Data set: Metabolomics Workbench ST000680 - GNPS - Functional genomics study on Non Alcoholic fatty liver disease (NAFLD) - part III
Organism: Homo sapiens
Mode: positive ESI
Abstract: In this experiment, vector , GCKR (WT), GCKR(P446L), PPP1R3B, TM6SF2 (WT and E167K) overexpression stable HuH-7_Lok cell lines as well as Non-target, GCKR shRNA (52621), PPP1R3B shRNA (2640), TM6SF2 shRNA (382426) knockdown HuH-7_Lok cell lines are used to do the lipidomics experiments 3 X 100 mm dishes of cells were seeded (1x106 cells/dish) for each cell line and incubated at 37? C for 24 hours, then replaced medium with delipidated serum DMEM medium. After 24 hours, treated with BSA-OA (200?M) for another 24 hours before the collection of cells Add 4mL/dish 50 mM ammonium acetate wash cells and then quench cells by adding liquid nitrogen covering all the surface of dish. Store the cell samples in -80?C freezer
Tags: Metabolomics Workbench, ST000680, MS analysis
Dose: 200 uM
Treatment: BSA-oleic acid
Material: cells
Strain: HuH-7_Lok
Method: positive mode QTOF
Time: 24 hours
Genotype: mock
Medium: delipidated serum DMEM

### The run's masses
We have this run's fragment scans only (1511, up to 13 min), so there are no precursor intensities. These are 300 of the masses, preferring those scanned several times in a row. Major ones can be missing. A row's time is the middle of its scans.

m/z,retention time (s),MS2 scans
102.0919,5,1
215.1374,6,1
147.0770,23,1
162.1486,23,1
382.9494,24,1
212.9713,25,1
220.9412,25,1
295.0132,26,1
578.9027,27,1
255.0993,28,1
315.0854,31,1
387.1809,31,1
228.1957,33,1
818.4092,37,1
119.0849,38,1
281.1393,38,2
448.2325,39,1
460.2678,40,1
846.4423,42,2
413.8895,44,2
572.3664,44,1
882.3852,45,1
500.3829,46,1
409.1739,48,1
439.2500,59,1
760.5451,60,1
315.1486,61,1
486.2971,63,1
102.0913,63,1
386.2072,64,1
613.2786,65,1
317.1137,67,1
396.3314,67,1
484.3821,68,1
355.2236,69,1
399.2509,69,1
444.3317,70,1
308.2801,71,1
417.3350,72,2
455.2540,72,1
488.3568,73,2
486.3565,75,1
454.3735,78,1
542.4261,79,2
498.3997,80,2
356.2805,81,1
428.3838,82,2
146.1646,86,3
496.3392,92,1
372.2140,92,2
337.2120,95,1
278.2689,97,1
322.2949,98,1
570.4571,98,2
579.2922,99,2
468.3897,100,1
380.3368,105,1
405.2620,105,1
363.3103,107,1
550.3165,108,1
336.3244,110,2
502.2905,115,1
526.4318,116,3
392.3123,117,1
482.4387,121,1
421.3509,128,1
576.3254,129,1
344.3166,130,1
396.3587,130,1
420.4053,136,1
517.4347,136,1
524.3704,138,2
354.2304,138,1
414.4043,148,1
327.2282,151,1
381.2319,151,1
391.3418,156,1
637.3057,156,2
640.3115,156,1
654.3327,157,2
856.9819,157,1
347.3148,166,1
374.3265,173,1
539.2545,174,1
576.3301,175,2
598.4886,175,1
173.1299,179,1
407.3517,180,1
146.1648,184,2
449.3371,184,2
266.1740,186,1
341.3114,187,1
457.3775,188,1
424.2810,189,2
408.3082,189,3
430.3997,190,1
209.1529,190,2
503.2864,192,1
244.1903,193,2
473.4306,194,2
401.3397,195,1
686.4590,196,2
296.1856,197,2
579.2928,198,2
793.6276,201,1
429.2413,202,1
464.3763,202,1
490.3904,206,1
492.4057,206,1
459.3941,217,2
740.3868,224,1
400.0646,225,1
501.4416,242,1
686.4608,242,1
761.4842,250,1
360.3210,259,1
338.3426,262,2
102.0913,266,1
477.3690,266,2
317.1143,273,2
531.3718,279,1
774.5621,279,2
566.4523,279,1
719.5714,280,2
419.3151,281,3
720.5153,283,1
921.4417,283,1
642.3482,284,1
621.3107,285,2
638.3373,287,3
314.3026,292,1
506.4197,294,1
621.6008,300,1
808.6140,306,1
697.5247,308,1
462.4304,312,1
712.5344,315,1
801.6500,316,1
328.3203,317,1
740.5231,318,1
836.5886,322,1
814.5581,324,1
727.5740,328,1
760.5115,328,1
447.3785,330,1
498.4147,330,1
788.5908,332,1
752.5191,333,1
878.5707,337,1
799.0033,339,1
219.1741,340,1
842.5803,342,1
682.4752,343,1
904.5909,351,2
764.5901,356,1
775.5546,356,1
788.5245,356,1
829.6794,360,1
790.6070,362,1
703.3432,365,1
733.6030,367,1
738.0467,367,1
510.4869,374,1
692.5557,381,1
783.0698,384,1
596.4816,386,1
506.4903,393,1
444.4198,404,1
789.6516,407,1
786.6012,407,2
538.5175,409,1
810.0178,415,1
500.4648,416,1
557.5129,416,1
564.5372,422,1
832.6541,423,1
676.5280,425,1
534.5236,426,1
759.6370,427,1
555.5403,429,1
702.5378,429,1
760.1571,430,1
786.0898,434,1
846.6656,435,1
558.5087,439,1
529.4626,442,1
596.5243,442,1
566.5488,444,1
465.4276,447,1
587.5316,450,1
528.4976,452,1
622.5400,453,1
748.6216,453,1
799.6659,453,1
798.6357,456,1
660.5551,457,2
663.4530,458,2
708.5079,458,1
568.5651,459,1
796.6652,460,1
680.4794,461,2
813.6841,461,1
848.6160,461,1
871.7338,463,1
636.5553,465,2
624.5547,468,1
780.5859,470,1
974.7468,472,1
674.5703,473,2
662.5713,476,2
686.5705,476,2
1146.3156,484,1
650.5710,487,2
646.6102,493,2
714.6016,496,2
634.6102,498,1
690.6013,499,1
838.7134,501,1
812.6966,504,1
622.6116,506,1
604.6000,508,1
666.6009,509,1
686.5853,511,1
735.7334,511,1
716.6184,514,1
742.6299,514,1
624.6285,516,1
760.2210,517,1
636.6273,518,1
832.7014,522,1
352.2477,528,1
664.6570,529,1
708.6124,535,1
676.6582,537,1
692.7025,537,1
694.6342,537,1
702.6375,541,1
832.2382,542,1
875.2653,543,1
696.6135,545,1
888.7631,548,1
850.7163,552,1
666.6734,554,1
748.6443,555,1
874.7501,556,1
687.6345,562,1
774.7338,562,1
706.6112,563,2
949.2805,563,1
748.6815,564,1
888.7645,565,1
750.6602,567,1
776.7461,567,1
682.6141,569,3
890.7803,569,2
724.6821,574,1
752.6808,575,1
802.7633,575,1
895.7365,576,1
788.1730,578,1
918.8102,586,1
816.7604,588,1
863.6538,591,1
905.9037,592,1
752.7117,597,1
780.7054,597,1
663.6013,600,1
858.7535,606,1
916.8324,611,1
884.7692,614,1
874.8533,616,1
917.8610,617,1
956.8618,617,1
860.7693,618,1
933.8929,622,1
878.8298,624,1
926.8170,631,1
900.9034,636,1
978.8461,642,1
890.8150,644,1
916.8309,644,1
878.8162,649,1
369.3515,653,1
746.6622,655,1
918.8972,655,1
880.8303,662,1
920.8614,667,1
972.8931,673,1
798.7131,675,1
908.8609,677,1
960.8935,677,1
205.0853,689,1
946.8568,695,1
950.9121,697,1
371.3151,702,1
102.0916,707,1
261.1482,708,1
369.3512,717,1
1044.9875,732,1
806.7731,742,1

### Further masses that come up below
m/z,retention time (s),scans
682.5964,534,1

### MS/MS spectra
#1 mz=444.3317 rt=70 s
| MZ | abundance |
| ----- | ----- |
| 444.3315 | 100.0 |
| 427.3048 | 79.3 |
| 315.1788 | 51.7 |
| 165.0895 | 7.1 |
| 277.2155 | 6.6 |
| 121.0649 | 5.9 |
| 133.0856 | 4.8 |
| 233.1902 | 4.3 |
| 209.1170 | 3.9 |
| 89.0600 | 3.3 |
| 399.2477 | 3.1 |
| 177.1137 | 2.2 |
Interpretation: Precursor loses NH3 to 427.3048. Likely CC(C)(C)CC(C)(C)c1ccc(OCCOCCOCCOCCOCCO)cc1 (C24H42O6, [M+NH4]+). (p = 0.74). Likely class: Benzene and substituted derivatives.
Structure candidates for C24H42O6 [M+NH4]+, most likely first: CC(C)(C)CC(C)(C)c1ccc(OCCOCCOCCOCCOCCO)cc1, p=74%; CCCCCC(C)(C)c1ccc(OCCOCCOCCOCCOCCO)cc1, p=5%; something else, p=21%

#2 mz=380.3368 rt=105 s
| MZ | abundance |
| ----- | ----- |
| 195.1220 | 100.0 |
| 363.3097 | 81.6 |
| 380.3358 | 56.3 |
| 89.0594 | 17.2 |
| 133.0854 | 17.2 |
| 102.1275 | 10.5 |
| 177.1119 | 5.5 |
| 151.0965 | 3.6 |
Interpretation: Precursor loses NH3 to 363.3097. Likely 3,6,9,12-Tetraoxatetracosan-1-ol, CCCCCCCCCCCCOCCOCCOCCOCCO or a close isomer (C20H42O5, [M+NH4]+). (p = 0.79) Likely class: Organooxygen compounds.

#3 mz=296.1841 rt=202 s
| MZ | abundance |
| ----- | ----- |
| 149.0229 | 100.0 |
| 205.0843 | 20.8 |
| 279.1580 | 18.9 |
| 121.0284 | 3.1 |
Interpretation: Precursor loses NH3 to 279.1580. Likely Dibutyl phthalate, CCCCOC(=O)c1ccccc1C(=O)OCCCC or a close isomer (C16H22O4, [M+NH4]+). (p = 0.90). Likely class: Benzene and substituted derivatives.
Structure candidates for C16H22O4 [M+NH4]+, most likely first: Dibutyl phthalate, CCCCOC(=O)c1ccccc1C(=O)OCCCC, p=45%; Diisobutyl phthalate, CC(C)COC(=O)c1ccccc1C(=O)OCC(C)C, p=3%; something else, p=52%

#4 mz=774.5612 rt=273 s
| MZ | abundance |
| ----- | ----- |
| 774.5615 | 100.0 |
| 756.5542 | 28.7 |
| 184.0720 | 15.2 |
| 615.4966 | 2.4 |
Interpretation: Probably PC 34:2;O, C42H80NO9P, as [M+H]+. (p = 0.75)

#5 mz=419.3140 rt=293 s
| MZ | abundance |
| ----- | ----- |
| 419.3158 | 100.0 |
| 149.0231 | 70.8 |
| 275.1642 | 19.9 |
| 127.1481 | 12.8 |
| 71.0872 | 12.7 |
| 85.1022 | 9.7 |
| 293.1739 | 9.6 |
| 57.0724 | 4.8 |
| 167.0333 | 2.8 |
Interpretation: Likely Diisononyl phthalate, CC(C)CCCCCCOC(=O)c1ccccc1C(=O)OCCCCCCC(C)C or a close isomer (C26H42O4, [M+H]+). (p = 0.76) Likely class: Benzene and substituted derivatives.

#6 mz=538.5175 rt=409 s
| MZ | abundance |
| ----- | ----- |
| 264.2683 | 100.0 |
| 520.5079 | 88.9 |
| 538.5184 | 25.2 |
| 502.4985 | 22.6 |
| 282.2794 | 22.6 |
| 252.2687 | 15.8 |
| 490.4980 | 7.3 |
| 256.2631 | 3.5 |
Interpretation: Cer 18:1;O2/16:0, C34H67NO3, [M+H]+; ceramide by its class-specific fragments. Double-bond positions are not determined.

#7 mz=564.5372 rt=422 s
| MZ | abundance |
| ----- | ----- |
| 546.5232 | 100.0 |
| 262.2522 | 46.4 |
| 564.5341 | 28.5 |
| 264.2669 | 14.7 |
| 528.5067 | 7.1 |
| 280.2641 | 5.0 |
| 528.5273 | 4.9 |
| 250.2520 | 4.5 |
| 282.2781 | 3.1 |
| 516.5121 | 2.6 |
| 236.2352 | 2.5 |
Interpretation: A weak lead: Cer 36:2;O2, C36H69NO3, [M+H]+. (p = 0.58)

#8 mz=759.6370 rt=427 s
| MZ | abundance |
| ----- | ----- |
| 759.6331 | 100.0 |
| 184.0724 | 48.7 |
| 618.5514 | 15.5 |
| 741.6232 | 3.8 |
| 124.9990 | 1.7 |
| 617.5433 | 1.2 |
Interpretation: sphingomyelin; SM 38:1;O2; C43H87N2O6P; [M+H]+. Sum composition; the individual chains are not resolved.

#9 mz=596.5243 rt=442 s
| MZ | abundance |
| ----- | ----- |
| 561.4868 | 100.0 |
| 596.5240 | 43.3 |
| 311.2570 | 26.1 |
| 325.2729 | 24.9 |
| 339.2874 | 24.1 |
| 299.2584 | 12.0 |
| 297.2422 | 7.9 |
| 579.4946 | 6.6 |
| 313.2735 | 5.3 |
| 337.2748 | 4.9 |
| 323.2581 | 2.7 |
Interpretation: Lipid: DG 33:2 (C36H66O5, [M+NH4]+). Sum composition; the individual chains are not resolved.

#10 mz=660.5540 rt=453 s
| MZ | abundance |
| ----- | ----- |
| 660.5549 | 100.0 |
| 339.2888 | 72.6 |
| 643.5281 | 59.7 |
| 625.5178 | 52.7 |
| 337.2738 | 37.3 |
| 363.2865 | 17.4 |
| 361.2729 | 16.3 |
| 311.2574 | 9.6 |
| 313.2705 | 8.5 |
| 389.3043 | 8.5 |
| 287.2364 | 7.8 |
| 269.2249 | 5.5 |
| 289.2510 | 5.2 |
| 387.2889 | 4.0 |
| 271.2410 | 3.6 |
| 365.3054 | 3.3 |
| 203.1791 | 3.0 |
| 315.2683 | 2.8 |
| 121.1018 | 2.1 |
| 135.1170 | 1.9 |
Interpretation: [M+NH4]+ of DG 38:5, C41H70O5 (rule-based lipid annotation). Only the total of carbons and double bonds is known.

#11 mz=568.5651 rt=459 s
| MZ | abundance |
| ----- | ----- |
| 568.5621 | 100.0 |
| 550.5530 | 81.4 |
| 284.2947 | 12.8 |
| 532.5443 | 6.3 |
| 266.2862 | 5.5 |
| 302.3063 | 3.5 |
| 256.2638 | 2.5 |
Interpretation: C36H73NO3, seen as [M+H]+: Cer 36:0;O2. Belongs to ceramide.

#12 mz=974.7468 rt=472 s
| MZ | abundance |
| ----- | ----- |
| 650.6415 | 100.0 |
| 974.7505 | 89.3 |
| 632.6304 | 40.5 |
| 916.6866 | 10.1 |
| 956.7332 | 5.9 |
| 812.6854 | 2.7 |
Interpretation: [M+H]+ of Hex2Cer 42:1;O2, C54H103NO13. (p = 0.92)

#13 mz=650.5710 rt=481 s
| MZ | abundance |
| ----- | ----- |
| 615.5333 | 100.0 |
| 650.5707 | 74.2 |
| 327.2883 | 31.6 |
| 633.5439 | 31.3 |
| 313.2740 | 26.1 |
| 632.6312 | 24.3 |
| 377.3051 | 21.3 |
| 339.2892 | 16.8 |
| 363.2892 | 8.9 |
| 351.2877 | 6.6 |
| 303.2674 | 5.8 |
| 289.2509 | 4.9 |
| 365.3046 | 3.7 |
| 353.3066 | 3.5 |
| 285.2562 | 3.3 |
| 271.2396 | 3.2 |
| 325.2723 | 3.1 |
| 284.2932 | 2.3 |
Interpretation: diacylglycerol; DG 37:3; C40H72O5; [M+NH4]+. Sum composition; the individual chains are not resolved.

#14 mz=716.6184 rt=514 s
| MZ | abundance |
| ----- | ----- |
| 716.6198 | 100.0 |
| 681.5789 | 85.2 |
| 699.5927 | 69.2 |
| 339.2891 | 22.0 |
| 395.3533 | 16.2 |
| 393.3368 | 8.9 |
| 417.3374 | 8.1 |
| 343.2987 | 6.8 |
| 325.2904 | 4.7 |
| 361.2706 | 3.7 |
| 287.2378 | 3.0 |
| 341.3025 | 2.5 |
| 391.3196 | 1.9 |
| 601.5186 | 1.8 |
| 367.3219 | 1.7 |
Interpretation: Fragments are those of a diacylglycerol. Mass fits DG 42:5, C45H78O5, as [M+NH4]+.

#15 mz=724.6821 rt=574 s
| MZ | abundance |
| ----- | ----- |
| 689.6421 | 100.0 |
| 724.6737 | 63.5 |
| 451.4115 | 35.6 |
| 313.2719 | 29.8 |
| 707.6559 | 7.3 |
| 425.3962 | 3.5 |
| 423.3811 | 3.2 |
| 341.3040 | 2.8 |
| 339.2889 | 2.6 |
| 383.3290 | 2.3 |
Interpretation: Lipid: DG 16:0_26:1 (C45H86O5, [M+NH4]+).

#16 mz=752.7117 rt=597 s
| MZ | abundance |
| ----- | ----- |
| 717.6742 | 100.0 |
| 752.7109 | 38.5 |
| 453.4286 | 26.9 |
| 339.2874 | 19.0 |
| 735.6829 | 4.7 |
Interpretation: Level 3: DG 18:1_26:0 | C47H90O5 | [M+NH4]+.

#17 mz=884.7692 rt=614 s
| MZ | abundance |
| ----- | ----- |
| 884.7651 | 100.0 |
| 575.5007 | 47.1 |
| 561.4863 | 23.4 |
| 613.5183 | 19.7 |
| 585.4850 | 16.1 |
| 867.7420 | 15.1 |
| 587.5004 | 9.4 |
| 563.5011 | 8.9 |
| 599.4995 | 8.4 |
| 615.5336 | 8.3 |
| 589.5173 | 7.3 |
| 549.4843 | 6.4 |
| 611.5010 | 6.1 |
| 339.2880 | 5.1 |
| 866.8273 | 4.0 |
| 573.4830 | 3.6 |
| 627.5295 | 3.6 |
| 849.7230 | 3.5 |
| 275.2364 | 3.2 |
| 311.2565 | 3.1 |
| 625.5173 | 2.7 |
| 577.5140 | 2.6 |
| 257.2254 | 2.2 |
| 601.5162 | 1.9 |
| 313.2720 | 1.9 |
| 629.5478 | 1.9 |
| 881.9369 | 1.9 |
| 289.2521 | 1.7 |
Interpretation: triacylglycerol; TG 53:5; C56H98O6; [M+NH4]+.

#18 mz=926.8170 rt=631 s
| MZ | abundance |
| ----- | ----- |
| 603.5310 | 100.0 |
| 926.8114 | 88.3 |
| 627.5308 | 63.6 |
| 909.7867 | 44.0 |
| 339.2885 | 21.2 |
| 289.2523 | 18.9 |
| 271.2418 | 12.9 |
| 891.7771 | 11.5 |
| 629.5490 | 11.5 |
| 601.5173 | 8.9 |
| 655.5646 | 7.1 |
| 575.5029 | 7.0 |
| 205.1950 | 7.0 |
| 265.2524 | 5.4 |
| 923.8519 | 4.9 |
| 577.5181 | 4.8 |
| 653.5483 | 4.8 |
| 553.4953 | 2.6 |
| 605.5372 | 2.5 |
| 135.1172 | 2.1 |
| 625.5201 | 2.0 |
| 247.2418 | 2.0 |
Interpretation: Lipid: TG 56:5 (C59H104O6, [M+NH4]+). Sum composition; the individual chains are not resolved.

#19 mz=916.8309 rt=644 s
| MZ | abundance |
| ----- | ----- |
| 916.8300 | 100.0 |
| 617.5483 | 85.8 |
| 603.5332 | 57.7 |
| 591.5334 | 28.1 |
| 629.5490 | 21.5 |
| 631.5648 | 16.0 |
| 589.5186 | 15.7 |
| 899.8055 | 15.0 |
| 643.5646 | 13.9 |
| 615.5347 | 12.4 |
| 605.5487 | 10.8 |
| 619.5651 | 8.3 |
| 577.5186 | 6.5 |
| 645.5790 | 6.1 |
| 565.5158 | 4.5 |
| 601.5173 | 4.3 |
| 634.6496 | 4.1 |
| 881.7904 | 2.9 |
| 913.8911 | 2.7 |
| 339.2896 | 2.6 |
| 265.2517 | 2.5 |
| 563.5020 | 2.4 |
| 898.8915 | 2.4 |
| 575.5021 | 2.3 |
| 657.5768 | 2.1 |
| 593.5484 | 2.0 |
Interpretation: Level 3: TG 55:3 | C58H106O6 | [M+NH4]+. Sum composition; the individual chains are not resolved.

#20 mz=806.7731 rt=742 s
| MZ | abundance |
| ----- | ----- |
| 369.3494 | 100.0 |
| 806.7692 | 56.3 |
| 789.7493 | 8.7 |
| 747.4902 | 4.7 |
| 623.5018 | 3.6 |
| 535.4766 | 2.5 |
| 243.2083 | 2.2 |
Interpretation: A weak lead: CE 28:2, C55H96O2, [M+NH4]+. (p = 0.53)

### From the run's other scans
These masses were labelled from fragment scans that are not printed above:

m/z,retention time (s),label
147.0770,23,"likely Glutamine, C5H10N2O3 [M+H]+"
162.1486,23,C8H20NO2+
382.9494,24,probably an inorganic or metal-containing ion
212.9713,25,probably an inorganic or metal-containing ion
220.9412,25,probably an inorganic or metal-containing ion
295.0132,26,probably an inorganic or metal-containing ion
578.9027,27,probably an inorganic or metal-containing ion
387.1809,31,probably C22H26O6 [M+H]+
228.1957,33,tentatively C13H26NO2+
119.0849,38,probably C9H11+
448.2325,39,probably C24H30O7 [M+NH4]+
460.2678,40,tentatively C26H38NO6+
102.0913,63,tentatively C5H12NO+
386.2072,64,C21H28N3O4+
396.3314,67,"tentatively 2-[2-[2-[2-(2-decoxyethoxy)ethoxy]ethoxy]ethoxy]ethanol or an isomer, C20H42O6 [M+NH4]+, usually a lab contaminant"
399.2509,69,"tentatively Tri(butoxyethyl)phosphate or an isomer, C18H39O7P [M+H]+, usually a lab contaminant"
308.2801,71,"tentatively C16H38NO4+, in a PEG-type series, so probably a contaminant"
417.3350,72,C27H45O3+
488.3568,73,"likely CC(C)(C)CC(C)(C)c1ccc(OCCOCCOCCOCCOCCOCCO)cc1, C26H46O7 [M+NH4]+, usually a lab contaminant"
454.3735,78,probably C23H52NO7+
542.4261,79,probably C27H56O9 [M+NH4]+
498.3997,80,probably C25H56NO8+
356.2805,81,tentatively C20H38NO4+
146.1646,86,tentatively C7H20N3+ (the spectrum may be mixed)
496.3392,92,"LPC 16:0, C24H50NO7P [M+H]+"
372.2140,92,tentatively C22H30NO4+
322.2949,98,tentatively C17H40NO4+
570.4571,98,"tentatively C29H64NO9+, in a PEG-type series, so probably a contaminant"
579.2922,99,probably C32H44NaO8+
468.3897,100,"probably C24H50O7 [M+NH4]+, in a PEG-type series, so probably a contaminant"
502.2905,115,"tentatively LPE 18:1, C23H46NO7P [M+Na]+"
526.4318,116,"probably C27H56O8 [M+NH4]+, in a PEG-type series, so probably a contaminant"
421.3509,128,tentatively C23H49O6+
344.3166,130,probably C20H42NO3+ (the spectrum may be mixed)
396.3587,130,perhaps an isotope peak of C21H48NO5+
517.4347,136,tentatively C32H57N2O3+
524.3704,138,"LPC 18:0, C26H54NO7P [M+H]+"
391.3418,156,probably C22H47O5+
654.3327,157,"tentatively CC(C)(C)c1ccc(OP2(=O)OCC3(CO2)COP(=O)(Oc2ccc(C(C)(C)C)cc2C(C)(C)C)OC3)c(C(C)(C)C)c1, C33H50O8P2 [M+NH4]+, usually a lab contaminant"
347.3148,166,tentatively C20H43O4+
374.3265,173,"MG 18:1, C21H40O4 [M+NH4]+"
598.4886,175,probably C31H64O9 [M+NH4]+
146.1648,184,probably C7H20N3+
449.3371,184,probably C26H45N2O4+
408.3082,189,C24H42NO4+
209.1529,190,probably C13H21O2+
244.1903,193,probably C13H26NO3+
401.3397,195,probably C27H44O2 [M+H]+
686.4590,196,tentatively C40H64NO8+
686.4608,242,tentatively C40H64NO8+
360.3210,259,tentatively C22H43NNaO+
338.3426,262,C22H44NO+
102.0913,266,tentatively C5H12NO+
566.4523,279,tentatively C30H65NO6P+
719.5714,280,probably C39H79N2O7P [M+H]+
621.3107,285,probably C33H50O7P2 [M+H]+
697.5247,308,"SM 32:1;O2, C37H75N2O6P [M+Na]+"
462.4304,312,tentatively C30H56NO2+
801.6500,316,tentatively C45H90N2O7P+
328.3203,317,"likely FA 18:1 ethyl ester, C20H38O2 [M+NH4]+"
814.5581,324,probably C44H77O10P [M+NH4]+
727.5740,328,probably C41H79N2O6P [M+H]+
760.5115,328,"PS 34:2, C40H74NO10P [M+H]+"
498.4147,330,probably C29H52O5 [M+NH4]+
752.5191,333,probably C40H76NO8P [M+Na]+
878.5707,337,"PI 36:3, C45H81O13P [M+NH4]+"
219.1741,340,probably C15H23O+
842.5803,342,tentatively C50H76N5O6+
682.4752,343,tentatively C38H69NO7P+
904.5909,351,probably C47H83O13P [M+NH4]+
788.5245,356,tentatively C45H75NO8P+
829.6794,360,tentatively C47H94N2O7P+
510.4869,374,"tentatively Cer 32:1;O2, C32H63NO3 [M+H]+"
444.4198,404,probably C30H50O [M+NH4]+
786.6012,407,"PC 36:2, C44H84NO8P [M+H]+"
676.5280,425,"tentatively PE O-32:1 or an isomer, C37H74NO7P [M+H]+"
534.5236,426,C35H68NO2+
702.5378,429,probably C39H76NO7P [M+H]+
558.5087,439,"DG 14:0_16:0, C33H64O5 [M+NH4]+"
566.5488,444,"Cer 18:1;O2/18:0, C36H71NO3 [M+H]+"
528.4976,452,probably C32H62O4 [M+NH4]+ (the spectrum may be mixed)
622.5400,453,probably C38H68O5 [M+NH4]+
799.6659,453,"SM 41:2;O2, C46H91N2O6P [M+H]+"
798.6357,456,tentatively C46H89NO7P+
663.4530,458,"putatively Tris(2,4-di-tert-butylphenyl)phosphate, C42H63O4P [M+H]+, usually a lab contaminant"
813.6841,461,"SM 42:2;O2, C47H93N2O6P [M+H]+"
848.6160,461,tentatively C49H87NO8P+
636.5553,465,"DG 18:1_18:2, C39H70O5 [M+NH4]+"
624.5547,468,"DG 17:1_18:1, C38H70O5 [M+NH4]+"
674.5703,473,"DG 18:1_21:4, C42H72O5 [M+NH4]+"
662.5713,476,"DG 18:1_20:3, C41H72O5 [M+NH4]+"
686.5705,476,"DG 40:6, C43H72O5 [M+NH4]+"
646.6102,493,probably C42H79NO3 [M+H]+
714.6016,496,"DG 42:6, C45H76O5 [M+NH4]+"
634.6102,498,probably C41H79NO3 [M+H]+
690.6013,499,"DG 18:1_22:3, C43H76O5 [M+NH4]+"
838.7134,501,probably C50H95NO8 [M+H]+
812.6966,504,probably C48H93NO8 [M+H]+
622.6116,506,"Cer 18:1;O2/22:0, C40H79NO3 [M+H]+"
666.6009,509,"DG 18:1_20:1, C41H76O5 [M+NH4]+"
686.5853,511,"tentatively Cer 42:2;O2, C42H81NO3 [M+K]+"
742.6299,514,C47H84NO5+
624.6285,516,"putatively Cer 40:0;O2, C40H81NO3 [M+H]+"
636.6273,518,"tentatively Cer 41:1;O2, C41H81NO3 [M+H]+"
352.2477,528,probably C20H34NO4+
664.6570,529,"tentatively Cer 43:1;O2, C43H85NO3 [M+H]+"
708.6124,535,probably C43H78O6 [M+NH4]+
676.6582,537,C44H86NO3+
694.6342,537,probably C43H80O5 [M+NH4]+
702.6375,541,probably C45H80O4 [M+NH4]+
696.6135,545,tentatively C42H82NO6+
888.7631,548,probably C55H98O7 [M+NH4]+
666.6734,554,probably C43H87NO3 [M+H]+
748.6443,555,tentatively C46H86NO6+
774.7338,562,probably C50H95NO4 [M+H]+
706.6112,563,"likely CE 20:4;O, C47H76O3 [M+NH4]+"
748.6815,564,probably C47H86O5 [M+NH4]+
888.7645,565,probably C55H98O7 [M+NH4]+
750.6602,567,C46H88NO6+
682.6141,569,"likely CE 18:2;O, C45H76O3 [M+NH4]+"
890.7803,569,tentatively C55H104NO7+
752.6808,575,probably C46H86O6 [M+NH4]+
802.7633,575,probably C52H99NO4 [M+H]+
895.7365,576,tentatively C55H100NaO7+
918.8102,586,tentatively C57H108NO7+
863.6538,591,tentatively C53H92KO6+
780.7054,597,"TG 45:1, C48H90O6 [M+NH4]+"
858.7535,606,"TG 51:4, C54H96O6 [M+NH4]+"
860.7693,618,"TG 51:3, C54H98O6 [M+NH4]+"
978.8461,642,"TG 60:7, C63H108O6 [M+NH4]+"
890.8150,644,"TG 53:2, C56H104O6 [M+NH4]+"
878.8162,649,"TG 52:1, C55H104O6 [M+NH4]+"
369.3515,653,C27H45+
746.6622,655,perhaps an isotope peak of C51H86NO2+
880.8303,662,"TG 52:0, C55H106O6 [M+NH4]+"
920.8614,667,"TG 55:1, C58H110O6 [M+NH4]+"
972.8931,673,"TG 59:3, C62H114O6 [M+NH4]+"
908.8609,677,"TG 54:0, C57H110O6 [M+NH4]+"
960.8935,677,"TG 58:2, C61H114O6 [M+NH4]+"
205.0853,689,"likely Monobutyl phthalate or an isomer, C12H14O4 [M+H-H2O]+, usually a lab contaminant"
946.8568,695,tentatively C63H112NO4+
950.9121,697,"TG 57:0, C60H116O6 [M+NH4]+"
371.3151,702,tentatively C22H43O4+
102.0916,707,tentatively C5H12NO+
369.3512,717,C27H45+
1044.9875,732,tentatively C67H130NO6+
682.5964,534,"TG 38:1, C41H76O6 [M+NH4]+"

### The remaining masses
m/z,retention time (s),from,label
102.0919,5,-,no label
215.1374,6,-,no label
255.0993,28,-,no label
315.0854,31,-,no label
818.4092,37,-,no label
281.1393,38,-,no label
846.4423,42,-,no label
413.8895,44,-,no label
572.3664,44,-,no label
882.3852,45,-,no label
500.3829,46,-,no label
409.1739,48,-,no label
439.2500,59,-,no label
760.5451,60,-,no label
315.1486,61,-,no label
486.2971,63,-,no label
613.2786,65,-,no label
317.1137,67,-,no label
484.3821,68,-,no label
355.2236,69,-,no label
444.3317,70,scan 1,"likely CC(C)(C)CC(C)(C)c1ccc(OCCOCCOCCOCCOCCO)cc1, C24H42O6 [M+NH4]+, usually a lab contaminant"
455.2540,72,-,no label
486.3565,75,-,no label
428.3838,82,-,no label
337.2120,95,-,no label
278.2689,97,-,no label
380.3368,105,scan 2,"likely 3,6,9,12-Tetraoxatetracosan-1-ol or an isomer, C20H42O5 [M+NH4]+, usually a lab contaminant"
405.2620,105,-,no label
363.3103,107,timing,"probably [M+H]+ of the molecule that gives 380.3368 (likely 3,6,9,12-Tetraoxatetracosan-1-ol or an isomer), usually a lab contaminant"
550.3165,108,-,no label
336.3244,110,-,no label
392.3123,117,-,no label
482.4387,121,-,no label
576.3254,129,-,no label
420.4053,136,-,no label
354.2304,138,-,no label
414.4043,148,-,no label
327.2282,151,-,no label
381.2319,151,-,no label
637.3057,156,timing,"probably [M+H]+ of the molecule that gives 654.3327 (C33H50O8P2), usually a lab contaminant"
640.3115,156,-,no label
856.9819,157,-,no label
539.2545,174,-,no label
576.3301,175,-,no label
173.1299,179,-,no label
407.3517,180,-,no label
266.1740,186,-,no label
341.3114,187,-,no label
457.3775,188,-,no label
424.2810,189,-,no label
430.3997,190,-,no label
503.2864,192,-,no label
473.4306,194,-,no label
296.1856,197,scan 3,"likely Dibutyl phthalate or an isomer, C16H22O4 [M+NH4]+, usually a lab contaminant"
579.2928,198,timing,"probably [2M+Na]+ of the molecule that gives 296.1856 (likely Dibutyl phthalate or an isomer), usually a lab contaminant"
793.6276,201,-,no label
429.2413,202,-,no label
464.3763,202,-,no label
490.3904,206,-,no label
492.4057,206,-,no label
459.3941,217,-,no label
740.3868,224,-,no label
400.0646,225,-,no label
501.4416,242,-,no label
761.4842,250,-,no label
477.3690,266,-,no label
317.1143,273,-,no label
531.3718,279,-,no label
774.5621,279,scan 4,"likely PC 34:2;O, C42H80NO9P [M+H]+"
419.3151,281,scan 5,"likely Diisononyl phthalate or an isomer, C26H42O4 [M+H]+, usually a lab contaminant"
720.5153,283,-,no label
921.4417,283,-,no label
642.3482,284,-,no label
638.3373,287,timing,probably [M+NH4]+ of the molecule that gives 621.3107 (C33H50O7P2)
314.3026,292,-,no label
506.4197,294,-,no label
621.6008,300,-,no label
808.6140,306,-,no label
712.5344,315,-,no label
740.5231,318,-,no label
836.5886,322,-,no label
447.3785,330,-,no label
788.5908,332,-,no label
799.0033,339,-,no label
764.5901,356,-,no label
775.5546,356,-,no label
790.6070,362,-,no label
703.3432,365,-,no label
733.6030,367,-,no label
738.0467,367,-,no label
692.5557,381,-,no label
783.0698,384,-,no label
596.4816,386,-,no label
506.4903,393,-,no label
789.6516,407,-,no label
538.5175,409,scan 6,"Cer 18:1;O2/16:0, C34H67NO3 [M+H]+"
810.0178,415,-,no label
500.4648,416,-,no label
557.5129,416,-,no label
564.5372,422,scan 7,"tentatively Cer 36:2;O2, C36H69NO3 [M+H]+"
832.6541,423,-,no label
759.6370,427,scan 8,"SM 38:1;O2, C43H87N2O6P [M+H]+"
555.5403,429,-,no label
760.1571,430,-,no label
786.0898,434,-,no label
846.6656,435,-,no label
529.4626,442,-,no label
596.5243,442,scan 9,"DG 33:2, C36H66O5 [M+NH4]+"
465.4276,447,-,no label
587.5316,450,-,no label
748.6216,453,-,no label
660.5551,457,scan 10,"DG 38:5, C41H70O5 [M+NH4]+"
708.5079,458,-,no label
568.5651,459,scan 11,"putatively Cer 36:0;O2, C36H73NO3 [M+H]+"
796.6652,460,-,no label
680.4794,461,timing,"probably [M+NH4]+ of the molecule that gives 663.4530 (putatively Tris(2,4-di-tert-butylphenyl)phosphate), usually a lab contaminant"
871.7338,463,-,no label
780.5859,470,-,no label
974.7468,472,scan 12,"Hex2Cer 42:1;O2, C54H103NO13 [M+H]+"
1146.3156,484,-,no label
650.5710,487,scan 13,"DG 37:3, C40H72O5 [M+NH4]+"
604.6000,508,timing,probably [M+H-H2O]+ of the molecule that gives 622.6116 (Cer 18:1;O2/22:0)
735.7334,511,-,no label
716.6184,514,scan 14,"DG 42:5, C45H78O5 [M+NH4]+"
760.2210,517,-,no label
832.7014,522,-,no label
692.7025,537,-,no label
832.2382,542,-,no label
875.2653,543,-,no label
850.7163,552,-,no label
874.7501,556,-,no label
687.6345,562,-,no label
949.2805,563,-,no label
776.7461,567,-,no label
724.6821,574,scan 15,"DG 16:0_26:1, C45H86O5 [M+NH4]+"
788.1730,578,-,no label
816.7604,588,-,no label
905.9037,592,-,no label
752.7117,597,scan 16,"DG 18:1_26:0, C47H90O5 [M+NH4]+"
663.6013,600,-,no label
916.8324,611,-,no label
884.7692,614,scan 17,"TG 53:5, C56H98O6 [M+NH4]+"
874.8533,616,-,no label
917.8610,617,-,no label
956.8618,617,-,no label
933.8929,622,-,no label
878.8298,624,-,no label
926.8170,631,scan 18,"TG 56:5, C59H104O6 [M+NH4]+"
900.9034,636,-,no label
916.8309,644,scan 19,"TG 55:3, C58H106O6 [M+NH4]+"
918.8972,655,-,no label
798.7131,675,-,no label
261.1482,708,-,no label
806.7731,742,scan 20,"tentatively CE 28:2, C55H96O2 [M+NH4]+"

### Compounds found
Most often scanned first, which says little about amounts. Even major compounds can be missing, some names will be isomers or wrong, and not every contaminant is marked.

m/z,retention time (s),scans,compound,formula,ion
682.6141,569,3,likely CE 18:2;O,C45H76O3,[M+NH4]+
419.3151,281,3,"likely Diisononyl phthalate or an isomer, usually a lab contaminant",C26H42O4,[M+H]+
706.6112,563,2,likely CE 20:4;O,C47H76O3,[M+NH4]+
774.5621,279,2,likely PC 34:2;O,C42H80NO9P,[M+H]+
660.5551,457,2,DG 38:5,C41H70O5,[M+NH4]+
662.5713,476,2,DG 18:1_20:3,C41H72O5,[M+NH4]+
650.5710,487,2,DG 37:3,C40H72O5,[M+NH4]+
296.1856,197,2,"likely Dibutyl phthalate or an isomer, usually a lab contaminant",C16H22O4,[M+NH4]+
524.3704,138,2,LPC 18:0,C26H54NO7P,[M+H]+
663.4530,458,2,"putatively Tris(2,4-di-tert-butylphenyl)phosphate, usually a lab contaminant",C42H63O4P,[M+H]+
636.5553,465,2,DG 18:1_18:2,C39H70O5,[M+NH4]+
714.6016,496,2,DG 42:6,C45H76O5,[M+NH4]+
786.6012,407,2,PC 36:2,C44H84NO8P,[M+H]+
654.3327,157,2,"tentatively CC(C)(C)c1ccc(OP2(=O)OCC3(CO2)COP(=O)(Oc2ccc(C(C)(C)C)cc2C(C)(C)C)OC3)c(C(C)(C)C)c1, usually a lab contaminant",C33H50O8P2,[M+NH4]+
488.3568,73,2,"likely CC(C)(C)CC(C)(C)c1ccc(OCCOCCOCCOCCOCCOCCO)cc1, usually a lab contaminant",C26H46O7,[M+NH4]+
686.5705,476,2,DG 40:6,C43H72O5,[M+NH4]+
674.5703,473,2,DG 18:1_21:4,C42H72O5,[M+NH4]+
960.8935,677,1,TG 58:2,C61H114O6,[M+NH4]+
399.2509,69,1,"tentatively Tri(butoxyethyl)phosphate or an isomer, usually a lab contaminant",C18H39O7P,[M+H]+
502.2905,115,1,tentatively LPE 18:1,C23H46NO7P,[M+Na]+
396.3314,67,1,"tentatively 2-[2-[2-[2-(2-decoxyethoxy)ethoxy]ethoxy]ethoxy]ethanol or an isomer, usually a lab contaminant",C20H42O6,[M+NH4]+
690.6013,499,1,DG 18:1_22:3,C43H76O5,[M+NH4]+
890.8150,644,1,TG 53:2,C56H104O6,[M+NH4]+
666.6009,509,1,DG 18:1_20:1,C41H76O5,[M+NH4]+
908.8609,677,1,TG 54:0,C57H110O6,[M+NH4]+
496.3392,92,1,LPC 16:0,C24H50NO7P,[M+H]+
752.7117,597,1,DG 18:1_26:0,C47H90O5,[M+NH4]+
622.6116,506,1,Cer 18:1;O2/22:0,C40H79NO3,[M+H]+
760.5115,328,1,PS 34:2,C40H74NO10P,[M+H]+
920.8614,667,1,TG 55:1,C58H110O6,[M+NH4]+
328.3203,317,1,likely FA 18:1 ethyl ester,C20H38O2,[M+NH4]+
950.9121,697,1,TG 57:0,C60H116O6,[M+NH4]+
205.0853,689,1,"likely Monobutyl phthalate or an isomer, usually a lab contaminant",C12H14O4,[M+H-H2O]+
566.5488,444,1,Cer 18:1;O2/18:0,C36H71NO3,[M+H]+
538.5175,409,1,Cer 18:1;O2/16:0,C34H67NO3,[M+H]+
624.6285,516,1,putatively Cer 40:0;O2,C40H81NO3,[M+H]+
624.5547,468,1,DG 17:1_18:1,C38H70O5,[M+NH4]+
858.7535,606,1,TG 51:4,C54H96O6,[M+NH4]+
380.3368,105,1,"likely 3,6,9,12-Tetraoxatetracosan-1-ol or an isomer, usually a lab contaminant",C20H42O5,[M+NH4]+
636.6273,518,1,tentatively Cer 41:1;O2,C41H81NO3,[M+H]+
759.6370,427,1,SM 38:1;O2,C43H87N2O6P,[M+H]+
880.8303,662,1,TG 52:0,C55H106O6,[M+NH4]+
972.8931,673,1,TG 59:3,C62H114O6,[M+NH4]+
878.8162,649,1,TG 52:1,C55H104O6,[M+NH4]+
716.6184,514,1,DG 42:5,C45H78O5,[M+NH4]+
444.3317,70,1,"likely CC(C)(C)CC(C)(C)c1ccc(OCCOCCOCCOCCOCCO)cc1, usually a lab contaminant",C24H42O6,[M+NH4]+
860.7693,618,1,TG 51:3,C54H98O6,[M+NH4]+
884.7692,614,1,TG 53:5,C56H98O6,[M+NH4]+
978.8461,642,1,TG 60:7,C63H108O6,[M+NH4]+
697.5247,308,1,SM 32:1;O2,C37H75N2O6P,[M+Na]+
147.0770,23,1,likely Glutamine,C5H10N2O3,[M+H]+
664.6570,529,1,tentatively Cer 43:1;O2,C43H85NO3,[M+H]+
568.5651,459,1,putatively Cer 36:0;O2,C36H73NO3,[M+H]+
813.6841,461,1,SM 42:2;O2,C47H93N2O6P,[M+H]+
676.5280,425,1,tentatively PE O-32:1 or an isomer,C37H74NO7P,[M+H]+
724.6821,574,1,DG 16:0_26:1,C45H86O5,[M+NH4]+
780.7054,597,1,TG 45:1,C48H90O6,[M+NH4]+
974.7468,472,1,Hex2Cer 42:1;O2,C54H103NO13,[M+H]+
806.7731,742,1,tentatively CE 28:2,C55H96O2,[M+NH4]+
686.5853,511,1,tentatively Cer 42:2;O2,C42H81NO3,[M+K]+
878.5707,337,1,PI 36:3,C45H81O13P,[M+NH4]+
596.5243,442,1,DG 33:2,C36H66O5,[M+NH4]+
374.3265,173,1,MG 18:1,C21H40O4,[M+NH4]+
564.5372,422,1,tentatively Cer 36:2;O2,C36H69NO3,[M+H]+
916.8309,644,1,TG 55:3,C58H106O6,[M+NH4]+
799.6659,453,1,SM 41:2;O2,C46H91N2O6P,[M+H]+
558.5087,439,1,DG 14:0_16:0,C33H64O5,[M+NH4]+
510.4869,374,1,tentatively Cer 32:1;O2,C32H63NO3,[M+H]+
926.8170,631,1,TG 56:5,C59H104O6,[M+NH4]+
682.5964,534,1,TG 38:1,C41H76O6,[M+NH4]+